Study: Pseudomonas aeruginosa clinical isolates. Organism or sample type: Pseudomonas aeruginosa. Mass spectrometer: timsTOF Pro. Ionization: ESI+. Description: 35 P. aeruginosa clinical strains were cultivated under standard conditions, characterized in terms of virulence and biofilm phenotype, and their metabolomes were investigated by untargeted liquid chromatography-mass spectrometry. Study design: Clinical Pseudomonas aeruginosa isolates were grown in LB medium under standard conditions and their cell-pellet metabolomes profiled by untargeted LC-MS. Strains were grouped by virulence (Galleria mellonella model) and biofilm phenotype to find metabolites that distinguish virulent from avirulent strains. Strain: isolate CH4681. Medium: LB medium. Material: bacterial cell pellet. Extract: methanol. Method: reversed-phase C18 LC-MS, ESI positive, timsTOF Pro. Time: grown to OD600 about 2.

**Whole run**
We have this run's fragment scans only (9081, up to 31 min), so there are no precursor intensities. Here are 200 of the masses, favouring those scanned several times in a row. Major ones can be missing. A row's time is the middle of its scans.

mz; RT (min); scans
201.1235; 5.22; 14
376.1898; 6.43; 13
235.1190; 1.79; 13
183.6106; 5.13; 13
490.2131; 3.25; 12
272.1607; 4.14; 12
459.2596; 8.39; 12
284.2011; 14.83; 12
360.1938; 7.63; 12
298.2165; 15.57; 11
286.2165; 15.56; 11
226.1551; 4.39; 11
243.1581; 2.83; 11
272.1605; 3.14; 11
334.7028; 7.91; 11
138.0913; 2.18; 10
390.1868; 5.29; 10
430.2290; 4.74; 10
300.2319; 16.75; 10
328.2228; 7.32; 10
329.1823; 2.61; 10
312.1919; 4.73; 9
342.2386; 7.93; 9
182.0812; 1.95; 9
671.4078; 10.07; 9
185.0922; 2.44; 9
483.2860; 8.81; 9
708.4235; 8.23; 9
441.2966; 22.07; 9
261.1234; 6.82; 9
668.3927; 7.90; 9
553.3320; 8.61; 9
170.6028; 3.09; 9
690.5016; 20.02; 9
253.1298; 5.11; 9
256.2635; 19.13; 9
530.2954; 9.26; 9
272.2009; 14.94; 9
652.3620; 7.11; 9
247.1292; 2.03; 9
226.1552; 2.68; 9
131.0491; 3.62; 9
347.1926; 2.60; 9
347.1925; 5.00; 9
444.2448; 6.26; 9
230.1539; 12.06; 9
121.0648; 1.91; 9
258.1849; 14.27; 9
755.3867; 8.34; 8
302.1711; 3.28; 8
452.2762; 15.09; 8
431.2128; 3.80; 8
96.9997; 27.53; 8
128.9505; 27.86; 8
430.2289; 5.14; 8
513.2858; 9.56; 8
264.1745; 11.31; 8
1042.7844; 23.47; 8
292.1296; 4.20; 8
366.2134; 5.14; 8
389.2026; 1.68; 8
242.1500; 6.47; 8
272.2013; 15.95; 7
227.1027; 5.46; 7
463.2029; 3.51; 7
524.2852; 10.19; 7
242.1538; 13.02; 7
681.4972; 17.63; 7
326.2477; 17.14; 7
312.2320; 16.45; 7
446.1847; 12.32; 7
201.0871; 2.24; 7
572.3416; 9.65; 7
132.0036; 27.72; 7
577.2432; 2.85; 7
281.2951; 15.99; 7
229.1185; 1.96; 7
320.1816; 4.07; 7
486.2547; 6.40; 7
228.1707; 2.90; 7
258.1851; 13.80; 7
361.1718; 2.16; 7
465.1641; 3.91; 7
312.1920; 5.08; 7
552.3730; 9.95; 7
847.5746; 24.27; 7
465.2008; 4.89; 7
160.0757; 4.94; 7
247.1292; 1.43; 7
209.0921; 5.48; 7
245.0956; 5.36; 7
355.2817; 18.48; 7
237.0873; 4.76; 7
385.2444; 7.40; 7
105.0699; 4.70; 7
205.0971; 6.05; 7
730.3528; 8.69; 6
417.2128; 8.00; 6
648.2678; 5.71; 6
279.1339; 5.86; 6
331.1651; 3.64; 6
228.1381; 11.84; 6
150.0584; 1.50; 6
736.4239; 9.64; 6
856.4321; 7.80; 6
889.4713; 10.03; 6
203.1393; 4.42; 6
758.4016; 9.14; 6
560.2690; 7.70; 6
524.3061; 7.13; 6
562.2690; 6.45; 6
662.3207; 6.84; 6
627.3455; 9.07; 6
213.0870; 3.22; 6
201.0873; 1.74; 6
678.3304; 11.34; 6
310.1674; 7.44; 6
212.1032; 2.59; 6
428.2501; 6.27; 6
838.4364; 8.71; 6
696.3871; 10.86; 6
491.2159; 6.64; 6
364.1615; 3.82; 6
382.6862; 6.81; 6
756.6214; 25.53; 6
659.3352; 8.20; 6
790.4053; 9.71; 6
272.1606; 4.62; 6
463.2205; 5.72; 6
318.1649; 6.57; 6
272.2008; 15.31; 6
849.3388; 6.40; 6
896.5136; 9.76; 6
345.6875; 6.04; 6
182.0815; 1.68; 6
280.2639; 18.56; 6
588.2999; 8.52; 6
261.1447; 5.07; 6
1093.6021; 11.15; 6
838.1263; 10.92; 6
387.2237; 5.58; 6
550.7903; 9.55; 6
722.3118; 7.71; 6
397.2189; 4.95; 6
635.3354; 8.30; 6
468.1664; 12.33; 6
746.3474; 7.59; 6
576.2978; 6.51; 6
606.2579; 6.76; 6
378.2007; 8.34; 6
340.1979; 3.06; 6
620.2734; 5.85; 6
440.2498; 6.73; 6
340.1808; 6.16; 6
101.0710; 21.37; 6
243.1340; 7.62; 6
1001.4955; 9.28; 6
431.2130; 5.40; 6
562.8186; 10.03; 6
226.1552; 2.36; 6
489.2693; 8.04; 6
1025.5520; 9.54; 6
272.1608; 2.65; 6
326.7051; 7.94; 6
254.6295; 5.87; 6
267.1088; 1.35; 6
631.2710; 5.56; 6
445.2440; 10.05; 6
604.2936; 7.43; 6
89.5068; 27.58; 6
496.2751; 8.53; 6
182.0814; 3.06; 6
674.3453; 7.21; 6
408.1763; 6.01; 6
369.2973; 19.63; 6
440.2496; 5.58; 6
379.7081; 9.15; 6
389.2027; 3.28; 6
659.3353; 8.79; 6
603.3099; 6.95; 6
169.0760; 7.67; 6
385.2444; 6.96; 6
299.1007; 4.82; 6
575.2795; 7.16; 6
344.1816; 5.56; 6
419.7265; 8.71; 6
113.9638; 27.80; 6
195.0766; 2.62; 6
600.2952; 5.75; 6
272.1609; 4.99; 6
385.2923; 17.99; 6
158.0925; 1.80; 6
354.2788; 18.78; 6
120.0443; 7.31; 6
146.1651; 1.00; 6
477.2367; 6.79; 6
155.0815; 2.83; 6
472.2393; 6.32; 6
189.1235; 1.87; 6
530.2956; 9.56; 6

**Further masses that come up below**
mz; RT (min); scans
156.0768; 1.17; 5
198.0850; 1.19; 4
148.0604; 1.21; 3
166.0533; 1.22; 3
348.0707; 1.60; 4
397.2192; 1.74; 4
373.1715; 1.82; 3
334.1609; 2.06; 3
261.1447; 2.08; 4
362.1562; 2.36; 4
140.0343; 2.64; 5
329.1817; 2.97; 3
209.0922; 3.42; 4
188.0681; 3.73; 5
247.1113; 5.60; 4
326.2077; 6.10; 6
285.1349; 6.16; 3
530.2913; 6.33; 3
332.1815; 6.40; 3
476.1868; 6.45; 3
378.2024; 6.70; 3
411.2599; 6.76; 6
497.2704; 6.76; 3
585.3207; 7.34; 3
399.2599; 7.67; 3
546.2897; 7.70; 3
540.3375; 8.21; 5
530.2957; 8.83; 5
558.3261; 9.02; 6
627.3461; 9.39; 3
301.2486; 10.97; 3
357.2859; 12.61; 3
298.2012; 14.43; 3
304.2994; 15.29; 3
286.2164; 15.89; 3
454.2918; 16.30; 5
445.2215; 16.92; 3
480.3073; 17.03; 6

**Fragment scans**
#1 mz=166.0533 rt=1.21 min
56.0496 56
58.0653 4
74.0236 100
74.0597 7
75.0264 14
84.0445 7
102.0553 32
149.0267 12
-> Assigned product ions: 102.0553 C4H8NO2+, 74.0236 C2H4NO2+, 56.0496 C3H6N+. Methionine sulfoxide, C5H11NO3S, [M+H]+, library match (level 2). SMILES C[S+]([O-])CCC(N)C(=O)O Stereochemistry is not determined. Belongs to Carboxylic acids and derivatives.

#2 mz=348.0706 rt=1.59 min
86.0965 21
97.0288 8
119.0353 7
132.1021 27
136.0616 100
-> Assigned product ions: 136.0616 C5H6N5+, 97.0288 C5H5O2+, 86.0965 C5H12N+. Likely adenosine 5'-monophosphate, Nc1ncnc2c1ncn2C1OC(COP(=O)(O)O)C(O)C1O or a close isomer (C10H14N5O7P, [M+H]+). Class: Purine nucleotides.
Chance of each structure for C10H14N5O7P [M+H]+: adenosine 5'-monophosphate, Nc1ncnc2c1ncn2C1OC(COP(=O)(O)O)C(O)C1O (0.27); 2'-Adenylic acid, Nc1ncnc2c1ncn2C1OC(CO)C(O)C1OP(=O)(O)O (0.10); 3'-AMP, Nc1ncnc2c1ncn2C1OC(CO)C(OP(=O)(O)O)C1O (0.04); Alpha-adenosine monophosphate, Nc1ncnc2ncn(C3OC(COP(=O)(O)O)C(O)C3O)c12 (0.03); not listed (0.56)

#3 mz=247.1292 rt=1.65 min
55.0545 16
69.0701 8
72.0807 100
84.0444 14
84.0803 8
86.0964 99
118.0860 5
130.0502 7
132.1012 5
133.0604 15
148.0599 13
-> Fragments: 86.0964 C5H12N+, 72.0807 C4H10N+. Likely Val-Glu, CC(C)C(N)C(=O)NC(CCC(=O)O)C(=O)O or a close isomer (C10H18N2O5, [M+H]+). Class: Carboxylic acids and derivatives.

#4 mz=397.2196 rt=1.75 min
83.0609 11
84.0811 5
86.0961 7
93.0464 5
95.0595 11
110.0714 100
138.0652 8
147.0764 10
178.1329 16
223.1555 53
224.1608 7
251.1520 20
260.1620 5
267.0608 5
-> Assigned ions: 223.1555 C11H19N4O+, 178.1329 C10H16N3+, 110.0714 C5H8N3+. Tentatively CCC(C)C(NC(=O)C(N)Cc1cnc[nH]1)C(=O)NC(CCC(N)=O)C(=O)O or a related isomer (C17H28N6O5, [M+H]+). Class: Polypeptides.
Chance of each structure for C17H28N6O5 [M+H]+: CCC(C)C(NC(=O)C(N)Cc1cnc[nH]1)C(=O)NC(CCC(N)=O)C(=O)O (0.18); CC(C)CC(NC(=O)C(N)Cc1cnc[nH]1)C(=O)NC(CCC(N)=O)C(=O)O (0.10); not listed (0.72)

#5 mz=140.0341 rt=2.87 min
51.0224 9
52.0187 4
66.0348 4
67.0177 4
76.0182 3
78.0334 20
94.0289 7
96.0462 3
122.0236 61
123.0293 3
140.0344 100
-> [M+H]+, C6H5NO3, c1(C(=O)O)ccc(O)nc1, 6-hydroxynicotinate [level 2]. Belongs to Pyridines and derivatives.

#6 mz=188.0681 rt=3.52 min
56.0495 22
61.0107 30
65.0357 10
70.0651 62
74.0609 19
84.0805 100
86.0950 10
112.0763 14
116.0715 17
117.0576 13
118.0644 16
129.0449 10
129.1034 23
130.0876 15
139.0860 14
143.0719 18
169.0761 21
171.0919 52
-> Likely Phenylalanine, NC(Cc1ccccc1)C(=O)O (C9H11NO2, [M+Na]+). Class: Carboxylic acids and derivatives. Another ion of the same compound would help confirm this.

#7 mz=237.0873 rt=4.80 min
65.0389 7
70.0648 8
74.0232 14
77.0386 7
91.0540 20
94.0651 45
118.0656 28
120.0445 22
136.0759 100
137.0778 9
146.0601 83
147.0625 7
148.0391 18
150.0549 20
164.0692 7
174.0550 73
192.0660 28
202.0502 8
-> Fragments: 174.0550 C10H8NO2+, 146.0601 C9H8NO+, 136.0759 C8H10NO+, 94.0651 C6H8N+. Neutral formula C11H12N2O4 ([M+H]+); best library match Formylkynurenine, SMILES NC(CC(=O)c1ccccc1NC=O)C(=O)O. Belongs to Organic oxygen compounds / Organooxygen compounds.

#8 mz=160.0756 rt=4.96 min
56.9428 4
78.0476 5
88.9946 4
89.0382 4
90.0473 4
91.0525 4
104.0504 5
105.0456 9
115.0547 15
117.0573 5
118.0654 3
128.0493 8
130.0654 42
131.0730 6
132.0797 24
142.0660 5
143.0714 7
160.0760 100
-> Losses from the precursor: CO to 132.0797, CH2O to 130.0654, CH4O to 128.0493, CH3NO to 115.0547. [M+H]+ of C10H9NO; best candidate, uncertain: quinolin-4-ylmethanol, OCc1ccnc2ccccc12. This scan alone may not settle the call.
Chance of each structure for C10H9NO [M+H]+: quinolin-4-ylmethanol, OCc1ccnc2ccccc12 (0.64); not listed (0.36)

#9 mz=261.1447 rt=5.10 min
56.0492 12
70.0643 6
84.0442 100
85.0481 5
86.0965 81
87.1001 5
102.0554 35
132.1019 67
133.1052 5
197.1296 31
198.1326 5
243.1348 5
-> Losses from the precursor: CH2O2 + H2O to 197.1296, C5H7NO3 to 132.1019. Fragment formulas: 132.1019 C6H14NO2+, 102.0554 C4H8NO2+, 86.0965 C5H12N+, 84.0442 C4H6NO+. Tentatively Glu-Leu, CC(C)CC(NC(=O)C(N)CCC(=O)O)C(=O)O or a related isomer (C11H20N2O5, [M+H]+). Class: Carboxylic acids and derivatives.
Chance of each structure for C11H20N2O5 [M+H]+: Glu-Leu, CC(C)CC(NC(=O)C(N)CCC(=O)O)C(=O)O (0.49); glutamylisoleucine, CCC(C)C(NC(=O)C(N)CCC(=O)O)C(=O)O (0.04); not listed (0.47)

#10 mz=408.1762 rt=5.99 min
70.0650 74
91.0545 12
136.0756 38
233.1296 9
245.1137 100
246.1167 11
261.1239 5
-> Assigned product ions: 261.1239 C14H17N2O3+, 245.1137 C10H17N2O5+, 136.0756 C8H10NO+, 91.0545 C7H7+, 70.0650 C4H8N+. Likely Tyr-Pro-Glu, NC(Cc1ccc(O)cc1)C(=O)N1CCCC1C(=O)NC(CCC(=O)O)C(=O)O or a close isomer (C19H25N3O7, [M+H]+). Class: Polypeptides.

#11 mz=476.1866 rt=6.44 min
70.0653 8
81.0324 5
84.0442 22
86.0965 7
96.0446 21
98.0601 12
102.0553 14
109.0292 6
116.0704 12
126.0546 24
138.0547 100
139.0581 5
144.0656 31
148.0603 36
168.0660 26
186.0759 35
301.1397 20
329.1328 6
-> Formula C19H29N3O11, ion [M+H]+. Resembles (anNAM)-Ae (CC(=O)NC1C2OCC(O2)C(O)C1OC(C)C(=O)NC(C)C(=O)NC(CCC(=O)O)C(=O)O) but not peak for peak; possibly an isomer. (Carboxylic acids and derivatives)

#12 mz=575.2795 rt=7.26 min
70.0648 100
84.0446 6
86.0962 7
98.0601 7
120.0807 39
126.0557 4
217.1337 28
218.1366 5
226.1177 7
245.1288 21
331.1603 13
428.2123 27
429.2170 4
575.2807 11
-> Peaks explained: 217.1337 C13H17N2O+, 120.0807 C8H10N+, 70.0648 C4H8N+. Likely NC(=O)CCC(NC(=O)C1CCCN1C(=O)C1CCCN1C(=O)C(N)Cc1ccccc1)C(=O)NC(CO)C(=O)O or a close isomer (C27H38N6O8, [M+H]+). Class: Polypeptides.

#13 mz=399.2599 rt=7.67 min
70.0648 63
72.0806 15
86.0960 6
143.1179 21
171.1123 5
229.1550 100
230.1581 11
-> Peaks explained: 229.1550 C11H21N2O3+, 171.1123 C8H15N2O2+, 143.1179 C7H15N2O+, 86.0960 C5H12N+, 72.0806 C4H10N+, 70.0648 C4H8N+. Tentatively CCC(C)C(NC(=O)C1CCCN1C(=O)C(NC(=O)C(C)N)C(C)C)C(=O)O or a related isomer (C19H34N4O5, [M+H]+).
Chance of each structure for C19H34N4O5 [M+H]+: CCC(C)C(NC(=O)C1CCCN1C(=O)C(NC(=O)C(C)N)C(C)C)C(=O)O (0.36); CC(C)CC(NC(=O)C1CCCN1C(=O)C(NC(=O)C(C)N)C(C)C)C(=O)O (in silico) (0.03); not listed (0.61)

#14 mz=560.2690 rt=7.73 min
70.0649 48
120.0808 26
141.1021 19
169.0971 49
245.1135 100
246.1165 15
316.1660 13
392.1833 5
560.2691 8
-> Fragment formulas: 245.1135 C10H17N2O5+, 169.0971 C8H13N2O2+. Likely CC(N)C(=O)N1CCCC1C(=O)NC(Cc1ccccc1)C(=O)N1CCCC1C(=O)NC(CCC(=O)O)C(=O)O or a close isomer (C27H37N5O8, [M+H]+). Class: Polypeptides.

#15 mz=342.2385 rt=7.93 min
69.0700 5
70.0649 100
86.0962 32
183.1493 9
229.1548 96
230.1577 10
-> Fragments: 229.1548 C11H21N2O3+, 86.0962 C5H12N+, 70.0649 C4H8N+. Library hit: diprotin A; C17H31N3O4; [M+H]+; C(NC(=O)C1CCCN1C(=O)C(N)C(C)CC)(C(=O)O)C(C)CC. Regioisomers cannot be ruled out by MS2. Compound class: Carboxylic acids and derivatives.

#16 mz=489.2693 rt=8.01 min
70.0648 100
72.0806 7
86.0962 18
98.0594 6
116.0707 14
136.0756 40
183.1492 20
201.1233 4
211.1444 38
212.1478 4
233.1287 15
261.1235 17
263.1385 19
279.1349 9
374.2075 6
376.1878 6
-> Fragments: 136.0756 C8H10NO+, 70.0648 C4H8N+. Tentatively CC(C)CC(N)C(=O)N1CCCC1C(=O)NC(Cc1ccc(O)cc1)C(=O)N1CCCC1C(=O)O or a related isomer (C25H36N4O6, [M+H]+). Class: Polypeptides.

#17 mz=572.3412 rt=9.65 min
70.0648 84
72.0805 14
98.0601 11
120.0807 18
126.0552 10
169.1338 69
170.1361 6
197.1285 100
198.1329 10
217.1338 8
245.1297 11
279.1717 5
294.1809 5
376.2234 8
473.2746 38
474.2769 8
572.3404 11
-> Fragment formulas: 197.1285 C10H17N2O2+, 70.0648 C4H8N+. Tentatively CC(C)CC(NC(=O)C(Cc1ccccc1)NC(=O)C1CCCN1C(=O)C1CCCN1C(=O)C(N)C(C)C)C(=O)O or a related isomer (C30H45N5O6, [M+H]+). Class: Polypeptides.

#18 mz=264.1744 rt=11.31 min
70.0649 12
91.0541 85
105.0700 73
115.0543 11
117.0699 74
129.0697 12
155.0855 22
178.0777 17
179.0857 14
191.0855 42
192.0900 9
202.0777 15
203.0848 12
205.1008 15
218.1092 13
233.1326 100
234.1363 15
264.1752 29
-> Assigned product ions: 233.1326 C18H17+, 117.0699 C9H9+, 105.0700 C8H9+, 91.0541 C7H7+. Putatively Nortriptyline (C19H21N, [M+H]+): CNCCC=C1c2ccccc2CCc2ccccc21. Compound class: Dibenzocycloheptenes.

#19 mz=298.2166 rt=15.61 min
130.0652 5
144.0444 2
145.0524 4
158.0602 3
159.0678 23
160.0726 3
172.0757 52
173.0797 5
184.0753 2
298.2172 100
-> Assigned product ions: 184.0753 C12H10NO+, 172.0757 C11H10NO+, 158.0602 C10H8NO+, 130.0652 C9H8N+. C20H27NO, [M+H]+: C(=CCc1cc(=O)c2ccccc2[nH]1)CCCCCCCC or an isomer (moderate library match). Chain, branch and double-bond positions are not determined.

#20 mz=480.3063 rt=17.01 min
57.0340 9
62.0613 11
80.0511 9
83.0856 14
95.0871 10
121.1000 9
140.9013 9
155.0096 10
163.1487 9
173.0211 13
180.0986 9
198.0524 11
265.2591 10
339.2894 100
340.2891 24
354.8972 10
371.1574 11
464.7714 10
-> Peaks explained: 339.2894 C21H39O3+, 173.0211 C3H10O6P+, 83.0856 C6H11+. lysophosphatidylethanolamine; LPE 18:1; C23H46NO7P; [M+H]+.

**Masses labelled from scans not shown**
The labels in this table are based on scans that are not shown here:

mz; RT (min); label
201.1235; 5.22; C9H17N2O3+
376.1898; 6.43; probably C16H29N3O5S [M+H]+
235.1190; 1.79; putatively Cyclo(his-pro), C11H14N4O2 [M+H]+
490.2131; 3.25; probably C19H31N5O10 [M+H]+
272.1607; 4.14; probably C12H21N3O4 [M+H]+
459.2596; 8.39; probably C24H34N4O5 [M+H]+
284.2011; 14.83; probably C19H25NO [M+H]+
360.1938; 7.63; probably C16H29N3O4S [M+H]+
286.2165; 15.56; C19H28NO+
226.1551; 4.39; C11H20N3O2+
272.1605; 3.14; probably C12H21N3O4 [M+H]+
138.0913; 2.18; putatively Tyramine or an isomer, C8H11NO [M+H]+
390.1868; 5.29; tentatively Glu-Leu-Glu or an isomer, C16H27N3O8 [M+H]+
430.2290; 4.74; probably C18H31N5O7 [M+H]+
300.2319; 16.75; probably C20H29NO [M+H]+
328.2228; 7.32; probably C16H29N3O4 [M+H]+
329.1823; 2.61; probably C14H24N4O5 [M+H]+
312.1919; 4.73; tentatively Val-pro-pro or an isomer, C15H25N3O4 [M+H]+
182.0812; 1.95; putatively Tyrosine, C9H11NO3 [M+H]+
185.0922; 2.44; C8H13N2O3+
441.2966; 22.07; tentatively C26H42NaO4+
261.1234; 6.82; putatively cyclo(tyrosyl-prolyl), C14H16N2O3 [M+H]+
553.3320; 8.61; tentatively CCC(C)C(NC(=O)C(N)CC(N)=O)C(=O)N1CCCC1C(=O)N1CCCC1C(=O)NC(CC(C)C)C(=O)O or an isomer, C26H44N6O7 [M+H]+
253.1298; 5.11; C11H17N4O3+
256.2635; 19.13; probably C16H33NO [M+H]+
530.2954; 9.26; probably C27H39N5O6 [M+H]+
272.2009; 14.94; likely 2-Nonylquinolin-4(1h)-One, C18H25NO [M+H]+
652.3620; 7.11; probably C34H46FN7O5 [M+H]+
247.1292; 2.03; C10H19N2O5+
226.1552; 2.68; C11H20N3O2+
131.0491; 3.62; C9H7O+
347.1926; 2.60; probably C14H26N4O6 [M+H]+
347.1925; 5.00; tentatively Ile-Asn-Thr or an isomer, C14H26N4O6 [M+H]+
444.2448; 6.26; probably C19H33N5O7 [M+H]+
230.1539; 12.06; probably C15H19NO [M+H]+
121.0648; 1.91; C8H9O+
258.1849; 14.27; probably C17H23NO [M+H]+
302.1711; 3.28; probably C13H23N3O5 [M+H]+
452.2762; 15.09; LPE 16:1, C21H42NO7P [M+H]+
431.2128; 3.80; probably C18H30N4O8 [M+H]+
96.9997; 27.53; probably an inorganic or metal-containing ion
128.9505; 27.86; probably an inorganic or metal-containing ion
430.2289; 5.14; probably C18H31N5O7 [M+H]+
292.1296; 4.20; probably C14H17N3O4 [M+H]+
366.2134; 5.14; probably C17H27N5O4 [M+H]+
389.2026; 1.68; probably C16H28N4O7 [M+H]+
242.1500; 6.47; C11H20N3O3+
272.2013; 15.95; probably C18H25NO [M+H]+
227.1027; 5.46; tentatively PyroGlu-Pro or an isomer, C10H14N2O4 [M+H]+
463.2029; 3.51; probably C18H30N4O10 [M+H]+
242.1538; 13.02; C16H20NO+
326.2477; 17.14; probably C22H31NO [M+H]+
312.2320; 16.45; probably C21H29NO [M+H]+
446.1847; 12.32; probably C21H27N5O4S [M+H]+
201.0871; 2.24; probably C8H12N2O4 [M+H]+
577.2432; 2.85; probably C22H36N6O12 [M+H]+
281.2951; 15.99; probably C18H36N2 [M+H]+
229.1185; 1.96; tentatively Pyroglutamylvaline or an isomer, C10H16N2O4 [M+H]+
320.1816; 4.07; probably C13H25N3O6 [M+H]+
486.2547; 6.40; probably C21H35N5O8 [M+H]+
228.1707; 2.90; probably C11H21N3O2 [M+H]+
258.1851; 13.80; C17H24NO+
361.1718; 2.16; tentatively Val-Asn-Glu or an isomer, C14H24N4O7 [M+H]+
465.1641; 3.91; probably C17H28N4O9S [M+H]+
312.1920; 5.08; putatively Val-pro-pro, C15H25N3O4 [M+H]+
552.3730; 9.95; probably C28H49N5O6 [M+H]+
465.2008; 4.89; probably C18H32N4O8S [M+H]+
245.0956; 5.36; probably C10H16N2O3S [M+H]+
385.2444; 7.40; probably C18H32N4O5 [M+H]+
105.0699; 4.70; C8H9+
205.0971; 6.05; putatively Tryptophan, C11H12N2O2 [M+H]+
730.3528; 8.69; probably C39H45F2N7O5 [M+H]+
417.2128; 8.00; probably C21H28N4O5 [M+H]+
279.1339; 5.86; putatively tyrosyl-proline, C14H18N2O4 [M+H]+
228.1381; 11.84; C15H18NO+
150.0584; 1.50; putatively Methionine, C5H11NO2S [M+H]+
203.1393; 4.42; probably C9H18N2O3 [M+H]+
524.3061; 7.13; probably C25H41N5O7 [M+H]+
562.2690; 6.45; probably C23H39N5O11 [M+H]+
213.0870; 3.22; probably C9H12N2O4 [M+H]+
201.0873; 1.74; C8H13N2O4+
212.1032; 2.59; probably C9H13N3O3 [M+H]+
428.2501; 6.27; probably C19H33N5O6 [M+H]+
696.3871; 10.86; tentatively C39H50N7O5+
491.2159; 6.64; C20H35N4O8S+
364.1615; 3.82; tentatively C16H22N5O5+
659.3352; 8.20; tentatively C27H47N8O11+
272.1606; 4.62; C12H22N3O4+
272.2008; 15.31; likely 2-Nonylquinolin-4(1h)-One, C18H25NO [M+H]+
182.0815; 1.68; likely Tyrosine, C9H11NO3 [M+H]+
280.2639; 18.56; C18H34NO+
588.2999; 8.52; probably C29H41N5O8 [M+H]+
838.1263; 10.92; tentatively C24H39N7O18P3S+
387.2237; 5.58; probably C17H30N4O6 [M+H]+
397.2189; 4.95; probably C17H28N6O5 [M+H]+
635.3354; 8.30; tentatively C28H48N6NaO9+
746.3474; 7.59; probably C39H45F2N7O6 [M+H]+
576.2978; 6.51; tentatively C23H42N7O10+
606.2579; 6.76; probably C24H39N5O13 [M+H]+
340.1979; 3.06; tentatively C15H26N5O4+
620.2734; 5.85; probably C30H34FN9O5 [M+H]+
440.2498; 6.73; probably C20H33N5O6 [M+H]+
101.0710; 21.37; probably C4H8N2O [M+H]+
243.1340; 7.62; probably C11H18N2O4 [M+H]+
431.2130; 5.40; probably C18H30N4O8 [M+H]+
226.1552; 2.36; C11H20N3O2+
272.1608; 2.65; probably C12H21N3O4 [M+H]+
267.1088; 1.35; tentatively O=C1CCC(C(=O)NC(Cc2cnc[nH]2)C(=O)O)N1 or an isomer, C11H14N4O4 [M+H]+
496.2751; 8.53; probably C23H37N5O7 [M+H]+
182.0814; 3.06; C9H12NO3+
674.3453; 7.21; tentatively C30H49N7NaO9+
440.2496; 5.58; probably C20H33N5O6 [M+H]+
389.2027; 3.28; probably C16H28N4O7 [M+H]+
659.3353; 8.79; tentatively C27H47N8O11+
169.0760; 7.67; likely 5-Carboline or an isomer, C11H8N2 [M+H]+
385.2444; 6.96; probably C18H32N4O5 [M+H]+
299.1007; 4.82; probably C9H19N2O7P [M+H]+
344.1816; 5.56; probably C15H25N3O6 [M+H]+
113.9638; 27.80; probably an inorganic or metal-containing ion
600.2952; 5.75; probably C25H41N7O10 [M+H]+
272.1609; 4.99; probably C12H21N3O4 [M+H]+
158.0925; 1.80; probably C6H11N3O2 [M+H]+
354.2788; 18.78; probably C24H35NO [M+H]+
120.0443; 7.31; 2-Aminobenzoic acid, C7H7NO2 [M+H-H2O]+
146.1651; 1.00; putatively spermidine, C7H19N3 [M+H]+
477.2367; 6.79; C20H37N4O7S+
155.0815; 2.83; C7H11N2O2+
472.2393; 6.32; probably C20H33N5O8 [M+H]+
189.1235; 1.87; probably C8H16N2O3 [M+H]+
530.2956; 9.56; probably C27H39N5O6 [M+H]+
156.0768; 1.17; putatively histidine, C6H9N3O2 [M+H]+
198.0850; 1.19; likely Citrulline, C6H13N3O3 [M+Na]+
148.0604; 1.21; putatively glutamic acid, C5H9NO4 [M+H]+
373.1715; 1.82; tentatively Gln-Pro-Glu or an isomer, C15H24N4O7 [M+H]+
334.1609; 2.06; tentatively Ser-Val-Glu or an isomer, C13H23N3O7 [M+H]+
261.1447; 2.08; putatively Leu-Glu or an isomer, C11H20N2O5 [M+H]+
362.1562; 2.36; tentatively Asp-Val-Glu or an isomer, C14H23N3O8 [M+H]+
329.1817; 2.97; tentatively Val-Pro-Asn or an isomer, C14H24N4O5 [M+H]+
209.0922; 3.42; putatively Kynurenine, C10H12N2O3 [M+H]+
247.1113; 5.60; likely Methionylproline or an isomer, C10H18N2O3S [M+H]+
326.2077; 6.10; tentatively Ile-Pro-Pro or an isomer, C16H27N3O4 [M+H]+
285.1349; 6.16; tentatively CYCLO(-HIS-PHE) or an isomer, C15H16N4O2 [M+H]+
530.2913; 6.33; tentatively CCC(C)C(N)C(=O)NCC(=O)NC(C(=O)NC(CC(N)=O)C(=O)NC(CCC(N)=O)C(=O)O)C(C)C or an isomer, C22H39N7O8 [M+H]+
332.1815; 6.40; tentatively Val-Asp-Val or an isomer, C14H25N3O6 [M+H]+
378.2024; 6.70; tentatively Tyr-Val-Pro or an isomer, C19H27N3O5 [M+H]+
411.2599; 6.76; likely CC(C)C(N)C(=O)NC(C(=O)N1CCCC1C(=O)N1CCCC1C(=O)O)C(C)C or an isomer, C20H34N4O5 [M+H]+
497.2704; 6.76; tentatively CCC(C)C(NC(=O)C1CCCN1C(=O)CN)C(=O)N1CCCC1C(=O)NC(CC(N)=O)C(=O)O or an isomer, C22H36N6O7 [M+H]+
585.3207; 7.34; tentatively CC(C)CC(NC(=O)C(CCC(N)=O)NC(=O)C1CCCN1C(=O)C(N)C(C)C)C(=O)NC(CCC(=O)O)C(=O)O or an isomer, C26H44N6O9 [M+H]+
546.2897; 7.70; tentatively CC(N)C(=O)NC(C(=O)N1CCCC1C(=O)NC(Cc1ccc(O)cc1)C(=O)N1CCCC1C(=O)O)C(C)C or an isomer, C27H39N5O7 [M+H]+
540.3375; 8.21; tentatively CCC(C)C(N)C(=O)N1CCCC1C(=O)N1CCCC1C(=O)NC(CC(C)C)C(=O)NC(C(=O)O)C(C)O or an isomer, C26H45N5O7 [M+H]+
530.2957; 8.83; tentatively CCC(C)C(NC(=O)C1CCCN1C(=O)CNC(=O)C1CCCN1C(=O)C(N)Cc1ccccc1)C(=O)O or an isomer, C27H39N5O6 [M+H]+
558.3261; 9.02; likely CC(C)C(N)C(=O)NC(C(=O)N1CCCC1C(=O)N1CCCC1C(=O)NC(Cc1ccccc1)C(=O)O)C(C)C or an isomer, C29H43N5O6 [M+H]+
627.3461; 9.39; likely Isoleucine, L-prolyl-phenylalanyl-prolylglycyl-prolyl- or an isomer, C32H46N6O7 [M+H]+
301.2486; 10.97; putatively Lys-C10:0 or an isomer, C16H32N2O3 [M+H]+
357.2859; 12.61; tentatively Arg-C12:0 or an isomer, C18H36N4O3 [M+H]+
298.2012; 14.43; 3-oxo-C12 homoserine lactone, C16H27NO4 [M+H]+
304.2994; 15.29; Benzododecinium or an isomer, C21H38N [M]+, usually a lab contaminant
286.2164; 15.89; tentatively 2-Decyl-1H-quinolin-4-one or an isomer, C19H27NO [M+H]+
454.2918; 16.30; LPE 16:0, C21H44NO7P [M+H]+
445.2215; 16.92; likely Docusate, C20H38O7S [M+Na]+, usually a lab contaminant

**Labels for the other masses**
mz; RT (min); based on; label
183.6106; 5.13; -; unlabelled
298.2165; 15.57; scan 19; tentatively CCCCCCCCC=CCc1cc(=O)c2ccccc2[nH]1 or an isomer, C20H27NO [M+H]+
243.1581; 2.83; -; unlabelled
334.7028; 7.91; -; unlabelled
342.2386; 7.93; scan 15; putatively diprotin A or an isomer, C17H31N3O4 [M+H]+
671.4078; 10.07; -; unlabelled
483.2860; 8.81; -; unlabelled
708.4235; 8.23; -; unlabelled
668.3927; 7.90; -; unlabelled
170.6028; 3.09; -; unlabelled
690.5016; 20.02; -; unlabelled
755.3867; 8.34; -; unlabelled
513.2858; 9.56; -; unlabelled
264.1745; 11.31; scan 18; putatively Nortriptyline, C19H21N [M+H]+
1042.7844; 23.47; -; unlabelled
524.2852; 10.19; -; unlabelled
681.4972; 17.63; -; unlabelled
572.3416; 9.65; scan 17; tentatively CC(C)CC(NC(=O)C(Cc1ccccc1)NC(=O)C1CCCN1C(=O)C1CCCN1C(=O)C(N)C(C)C)C(=O)O or an isomer, C30H45N5O6 [M+H]+
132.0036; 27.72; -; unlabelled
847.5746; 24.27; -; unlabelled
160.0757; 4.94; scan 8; tentatively quinolin-4-ylmethanol, C10H9NO [M+H]+
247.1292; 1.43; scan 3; likely Val-Glu or an isomer, C10H18N2O5 [M+H]+
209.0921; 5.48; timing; probably [M+H-H2O]+ of the molecule that gives 227.1027 (tentatively PyroGlu-Pro or an isomer)
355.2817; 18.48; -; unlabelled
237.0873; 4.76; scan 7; putatively Formylkynurenine, C11H12N2O4 [M+H]+
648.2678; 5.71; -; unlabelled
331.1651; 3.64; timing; probably [2M+H]+ of the molecule that gives 188.0681 (likely Phenylalanine)
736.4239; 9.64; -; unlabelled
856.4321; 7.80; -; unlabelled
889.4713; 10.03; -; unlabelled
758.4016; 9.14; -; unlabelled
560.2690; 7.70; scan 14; likely CC(N)C(=O)N1CCCC1C(=O)NC(Cc1ccccc1)C(=O)N1CCCC1C(=O)NC(CCC(=O)O)C(=O)O or an isomer, C27H37N5O8 [M+H]+
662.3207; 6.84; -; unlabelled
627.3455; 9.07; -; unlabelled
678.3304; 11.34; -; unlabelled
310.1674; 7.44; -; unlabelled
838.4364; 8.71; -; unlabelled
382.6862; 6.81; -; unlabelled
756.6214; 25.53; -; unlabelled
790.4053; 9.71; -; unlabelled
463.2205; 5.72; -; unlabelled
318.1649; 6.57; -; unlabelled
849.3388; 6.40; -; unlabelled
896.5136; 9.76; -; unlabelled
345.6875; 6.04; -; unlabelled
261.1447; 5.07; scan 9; tentatively Glu-Leu or an isomer, C11H20N2O5 [M+H]+
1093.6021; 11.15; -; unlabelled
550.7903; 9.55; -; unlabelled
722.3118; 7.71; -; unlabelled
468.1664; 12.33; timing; probably [M+Na]+ of the molecule that gives 446.1847 (C21H27N5O4S)
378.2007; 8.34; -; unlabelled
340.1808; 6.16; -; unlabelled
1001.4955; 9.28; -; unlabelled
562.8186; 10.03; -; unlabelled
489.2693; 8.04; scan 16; tentatively CC(C)CC(N)C(=O)N1CCCC1C(=O)NC(Cc1ccc(O)cc1)C(=O)N1CCCC1C(=O)O or an isomer, C25H36N4O6 [M+H]+
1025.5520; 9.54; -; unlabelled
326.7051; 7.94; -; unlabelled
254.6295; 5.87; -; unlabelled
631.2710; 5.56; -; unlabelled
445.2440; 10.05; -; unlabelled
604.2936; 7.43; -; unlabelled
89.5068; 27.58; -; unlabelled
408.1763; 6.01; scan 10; likely Tyr-Pro-Glu or an isomer, C19H25N3O7 [M+H]+
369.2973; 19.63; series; probably an ethoxylated polymer, one of a series with steps of C2H4O
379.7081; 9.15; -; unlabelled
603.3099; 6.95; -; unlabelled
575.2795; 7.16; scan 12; likely NC(=O)CCC(NC(=O)C1CCCN1C(=O)C1CCCN1C(=O)C(N)Cc1ccccc1)C(=O)NC(CO)C(=O)O or an isomer, C27H38N6O8 [M+H]+
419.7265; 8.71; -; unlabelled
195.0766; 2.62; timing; probably [M+H-NH3]+ of the molecule that gives 212.1032 (C9H13N3O3)
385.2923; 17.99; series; probably an ethoxylated polymer, one of a series with steps of C2H4O
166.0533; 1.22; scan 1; putatively Methionine sulfoxide, C5H11NO3S [M+H]+
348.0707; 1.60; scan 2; likely adenosine 5'-monophosphate or an isomer, C10H14N5O7P [M+H]+
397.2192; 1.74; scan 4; tentatively CCC(C)C(NC(=O)C(N)Cc1cnc[nH]1)C(=O)NC(CCC(N)=O)C(=O)O or an isomer, C17H28N6O5 [M+H]+
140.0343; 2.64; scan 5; putatively 6-hydroxynicotinate, C6H5NO3 [M+H]+
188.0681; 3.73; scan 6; likely Phenylalanine, C9H11NO2 [M+Na]+
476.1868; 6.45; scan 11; tentatively (anNAM)-Ae or an isomer, C19H29N3O11 [M+H]+
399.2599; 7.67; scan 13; tentatively CCC(C)C(NC(=O)C1CCCN1C(=O)C(NC(=O)C(C)N)C(C)C)C(=O)O or an isomer, C19H34N4O5 [M+H]+
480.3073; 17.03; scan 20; LPE 18:1, C23H46NO7P [M+H]+

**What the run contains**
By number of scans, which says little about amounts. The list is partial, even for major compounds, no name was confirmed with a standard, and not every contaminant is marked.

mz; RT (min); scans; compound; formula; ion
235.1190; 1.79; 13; putatively Cyclo(his-pro); C11H14N4O2; [M+H]+
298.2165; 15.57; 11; tentatively CCCCCCCCC=CCc1cc(=O)c2ccccc2[nH]1 or an isomer; C20H27NO; [M+H]+
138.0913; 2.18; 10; putatively Tyramine or an isomer; C8H11NO; [M+H]+
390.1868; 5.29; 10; tentatively Glu-Leu-Glu or an isomer; C16H27N3O8; [M+H]+
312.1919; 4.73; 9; tentatively Val-pro-pro or an isomer; C15H25N3O4; [M+H]+
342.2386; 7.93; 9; putatively diprotin A or an isomer; C17H31N3O4; [M+H]+
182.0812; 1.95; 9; putatively Tyrosine; C9H11NO3; [M+H]+
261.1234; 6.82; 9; putatively cyclo(tyrosyl-prolyl); C14H16N2O3; [M+H]+
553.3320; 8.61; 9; tentatively CCC(C)C(NC(=O)C(N)CC(N)=O)C(=O)N1CCCC1C(=O)N1CCCC1C(=O)NC(CC(C)C)C(=O)O or an isomer; C26H44N6O7; [M+H]+
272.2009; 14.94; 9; likely 2-Nonylquinolin-4(1h)-One; C18H25NO; [M+H]+
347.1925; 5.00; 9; tentatively Ile-Asn-Thr or an isomer; C14H26N4O6; [M+H]+
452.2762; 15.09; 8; LPE 16:1; C21H42NO7P; [M+H]+
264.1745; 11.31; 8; putatively Nortriptyline; C19H21N; [M+H]+
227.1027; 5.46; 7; tentatively PyroGlu-Pro or an isomer; C10H14N2O4; [M+H]+
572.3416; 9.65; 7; tentatively CC(C)CC(NC(=O)C(Cc1ccccc1)NC(=O)C1CCCN1C(=O)C1CCCN1C(=O)C(N)C(C)C)C(=O)O or an isomer; C30H45N5O6; [M+H]+
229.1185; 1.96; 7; tentatively Pyroglutamylvaline or an isomer; C10H16N2O4; [M+H]+
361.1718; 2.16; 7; tentatively Val-Asn-Glu or an isomer; C14H24N4O7; [M+H]+
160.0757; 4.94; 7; tentatively quinolin-4-ylmethanol; C10H9NO; [M+H]+
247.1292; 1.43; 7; likely Val-Glu or an isomer; C10H18N2O5; [M+H]+
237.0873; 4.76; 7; putatively Formylkynurenine; C11H12N2O4; [M+H]+
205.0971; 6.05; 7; putatively Tryptophan; C11H12N2O2; [M+H]+
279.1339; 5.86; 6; putatively tyrosyl-proline; C14H18N2O4; [M+H]+
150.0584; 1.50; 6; putatively Methionine; C5H11NO2S; [M+H]+
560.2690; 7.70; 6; likely CC(N)C(=O)N1CCCC1C(=O)NC(Cc1ccccc1)C(=O)N1CCCC1C(=O)NC(CCC(=O)O)C(=O)O or an isomer; C27H37N5O8; [M+H]+
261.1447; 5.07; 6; tentatively Glu-Leu or an isomer; C11H20N2O5; [M+H]+
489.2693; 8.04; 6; tentatively CC(C)CC(N)C(=O)N1CCCC1C(=O)NC(Cc1ccc(O)cc1)C(=O)N1CCCC1C(=O)O or an isomer; C25H36N4O6; [M+H]+
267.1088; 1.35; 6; tentatively O=C1CCC(C(=O)NC(Cc2cnc[nH]2)C(=O)O)N1 or an isomer; C11H14N4O4; [M+H]+
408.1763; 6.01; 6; likely Tyr-Pro-Glu or an isomer; C19H25N3O7; [M+H]+
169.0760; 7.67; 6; likely 5-Carboline or an isomer; C11H8N2; [M+H]+
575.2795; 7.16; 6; likely NC(=O)CCC(NC(=O)C1CCCN1C(=O)C1CCCN1C(=O)C(N)Cc1ccccc1)C(=O)NC(CO)C(=O)O or an isomer; C27H38N6O8; [M+H]+
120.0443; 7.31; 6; 2-Aminobenzoic acid; C7H7NO2; [M+H-H2O]+
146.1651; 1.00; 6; putatively spermidine; C7H19N3; [M+H]+
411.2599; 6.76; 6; likely CC(C)C(N)C(=O)NC(C(=O)N1CCCC1C(=O)N1CCCC1C(=O)O)C(C)C or an isomer; C20H34N4O5; [M+H]+
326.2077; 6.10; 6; tentatively Ile-Pro-Pro or an isomer; C16H27N3O4; [M+H]+
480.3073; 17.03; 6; LPE 18:1; C23H46NO7P; [M+H]+
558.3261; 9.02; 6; likely CC(C)C(N)C(=O)NC(C(=O)N1CCCC1C(=O)N1CCCC1C(=O)NC(Cc1ccccc1)C(=O)O)C(C)C or an isomer; C29H43N5O6; [M+H]+
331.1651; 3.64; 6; likely Phenylalanine; C9H11NO2; probably [2M+H]+
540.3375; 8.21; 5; tentatively CCC(C)C(N)C(=O)N1CCCC1C(=O)N1CCCC1C(=O)NC(CC(C)C)C(=O)NC(C(=O)O)C(C)O or an isomer; C26H45N5O7; [M+H]+
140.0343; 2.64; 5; putatively 6-hydroxynicotinate; C6H5NO3; [M+H]+
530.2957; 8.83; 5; tentatively CCC(C)C(NC(=O)C1CCCN1C(=O)CNC(=O)C1CCCN1C(=O)C(N)Cc1ccccc1)C(=O)O or an isomer; C27H39N5O6; [M+H]+
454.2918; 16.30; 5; LPE 16:0; C21H44NO7P; [M+H]+
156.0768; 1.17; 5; putatively histidine; C6H9N3O2; [M+H]+
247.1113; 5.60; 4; likely Methionylproline or an isomer; C10H18N2O3S; [M+H]+
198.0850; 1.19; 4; likely Citrulline; C6H13N3O3; [M+Na]+
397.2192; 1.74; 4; tentatively CCC(C)C(NC(=O)C(N)Cc1cnc[nH]1)C(=O)NC(CCC(N)=O)C(=O)O or an isomer; C17H28N6O5; [M+H]+
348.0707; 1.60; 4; likely adenosine 5'-monophosphate or an isomer; C10H14N5O7P; [M+H]+
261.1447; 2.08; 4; putatively Leu-Glu or an isomer; C11H20N2O5; [M+H]+
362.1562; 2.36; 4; tentatively Asp-Val-Glu or an isomer; C14H23N3O8; [M+H]+
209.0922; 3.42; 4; putatively Kynurenine; C10H12N2O3; [M+H]+
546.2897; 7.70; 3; tentatively CC(N)C(=O)NC(C(=O)N1CCCC1C(=O)NC(Cc1ccc(O)cc1)C(=O)N1CCCC1C(=O)O)C(C)C or an isomer; C27H39N5O7; [M+H]+
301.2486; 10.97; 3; putatively Lys-C10:0 or an isomer; C16H32N2O3; [M+H]+
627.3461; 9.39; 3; likely Isoleucine, L-prolyl-phenylalanyl-prolylglycyl-prolyl- or an isomer; C32H46N6O7; [M+H]+
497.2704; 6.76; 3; tentatively CCC(C)C(NC(=O)C1CCCN1C(=O)CN)C(=O)N1CCCC1C(=O)NC(CC(N)=O)C(=O)O or an isomer; C22H36N6O7; [M+H]+
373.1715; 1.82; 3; tentatively Gln-Pro-Glu or an isomer; C15H24N4O7; [M+H]+
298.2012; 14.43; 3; 3-oxo-C12 homoserine lactone; C16H27NO4; [M+H]+
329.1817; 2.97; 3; tentatively Val-Pro-Asn or an isomer; C14H24N4O5; [M+H]+
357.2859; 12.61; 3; tentatively Arg-C12:0 or an isomer; C18H36N4O3; [M+H]+
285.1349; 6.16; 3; tentatively CYCLO(-HIS-PHE) or an isomer; C15H16N4O2; [M+H]+
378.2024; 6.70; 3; tentatively Tyr-Val-Pro or an isomer; C19H27N3O5; [M+H]+
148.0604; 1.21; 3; putatively glutamic acid; C5H9NO4; [M+H]+
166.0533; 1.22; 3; putatively Methionine sulfoxide; C5H11NO3S; [M+H]+
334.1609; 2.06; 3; tentatively Ser-Val-Glu or an isomer; C13H23N3O7; [M+H]+
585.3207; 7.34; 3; tentatively CC(C)CC(NC(=O)C(CCC(N)=O)NC(=O)C1CCCN1C(=O)C(N)C(C)C)C(=O)NC(CCC(=O)O)C(=O)O or an isomer; C26H44N6O9; [M+H]+
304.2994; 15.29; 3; Benzododecinium or an isomer, usually a lab contaminant; C21H38N; [M]+
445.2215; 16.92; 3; likely Docusate, usually a lab contaminant; C20H38O7S; [M+Na]+
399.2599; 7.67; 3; tentatively CCC(C)C(NC(=O)C1CCCN1C(=O)C(NC(=O)C(C)N)C(C)C)C(=O)O or an isomer; C19H34N4O5; [M+H]+
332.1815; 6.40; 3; tentatively Val-Asp-Val or an isomer; C14H25N3O6; [M+H]+
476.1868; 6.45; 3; tentatively (anNAM)-Ae or an isomer; C19H29N3O11; [M+H]+
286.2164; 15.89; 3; tentatively 2-Decyl-1H-quinolin-4-one or an isomer; C19H27NO; [M+H]+
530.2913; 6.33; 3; tentatively CCC(C)C(N)C(=O)NCC(=O)NC(C(=O)NC(CC(N)=O)C(=O)NC(CCC(N)=O)C(=O)O)C(C)C or an isomer; C22H39N7O8; [M+H]+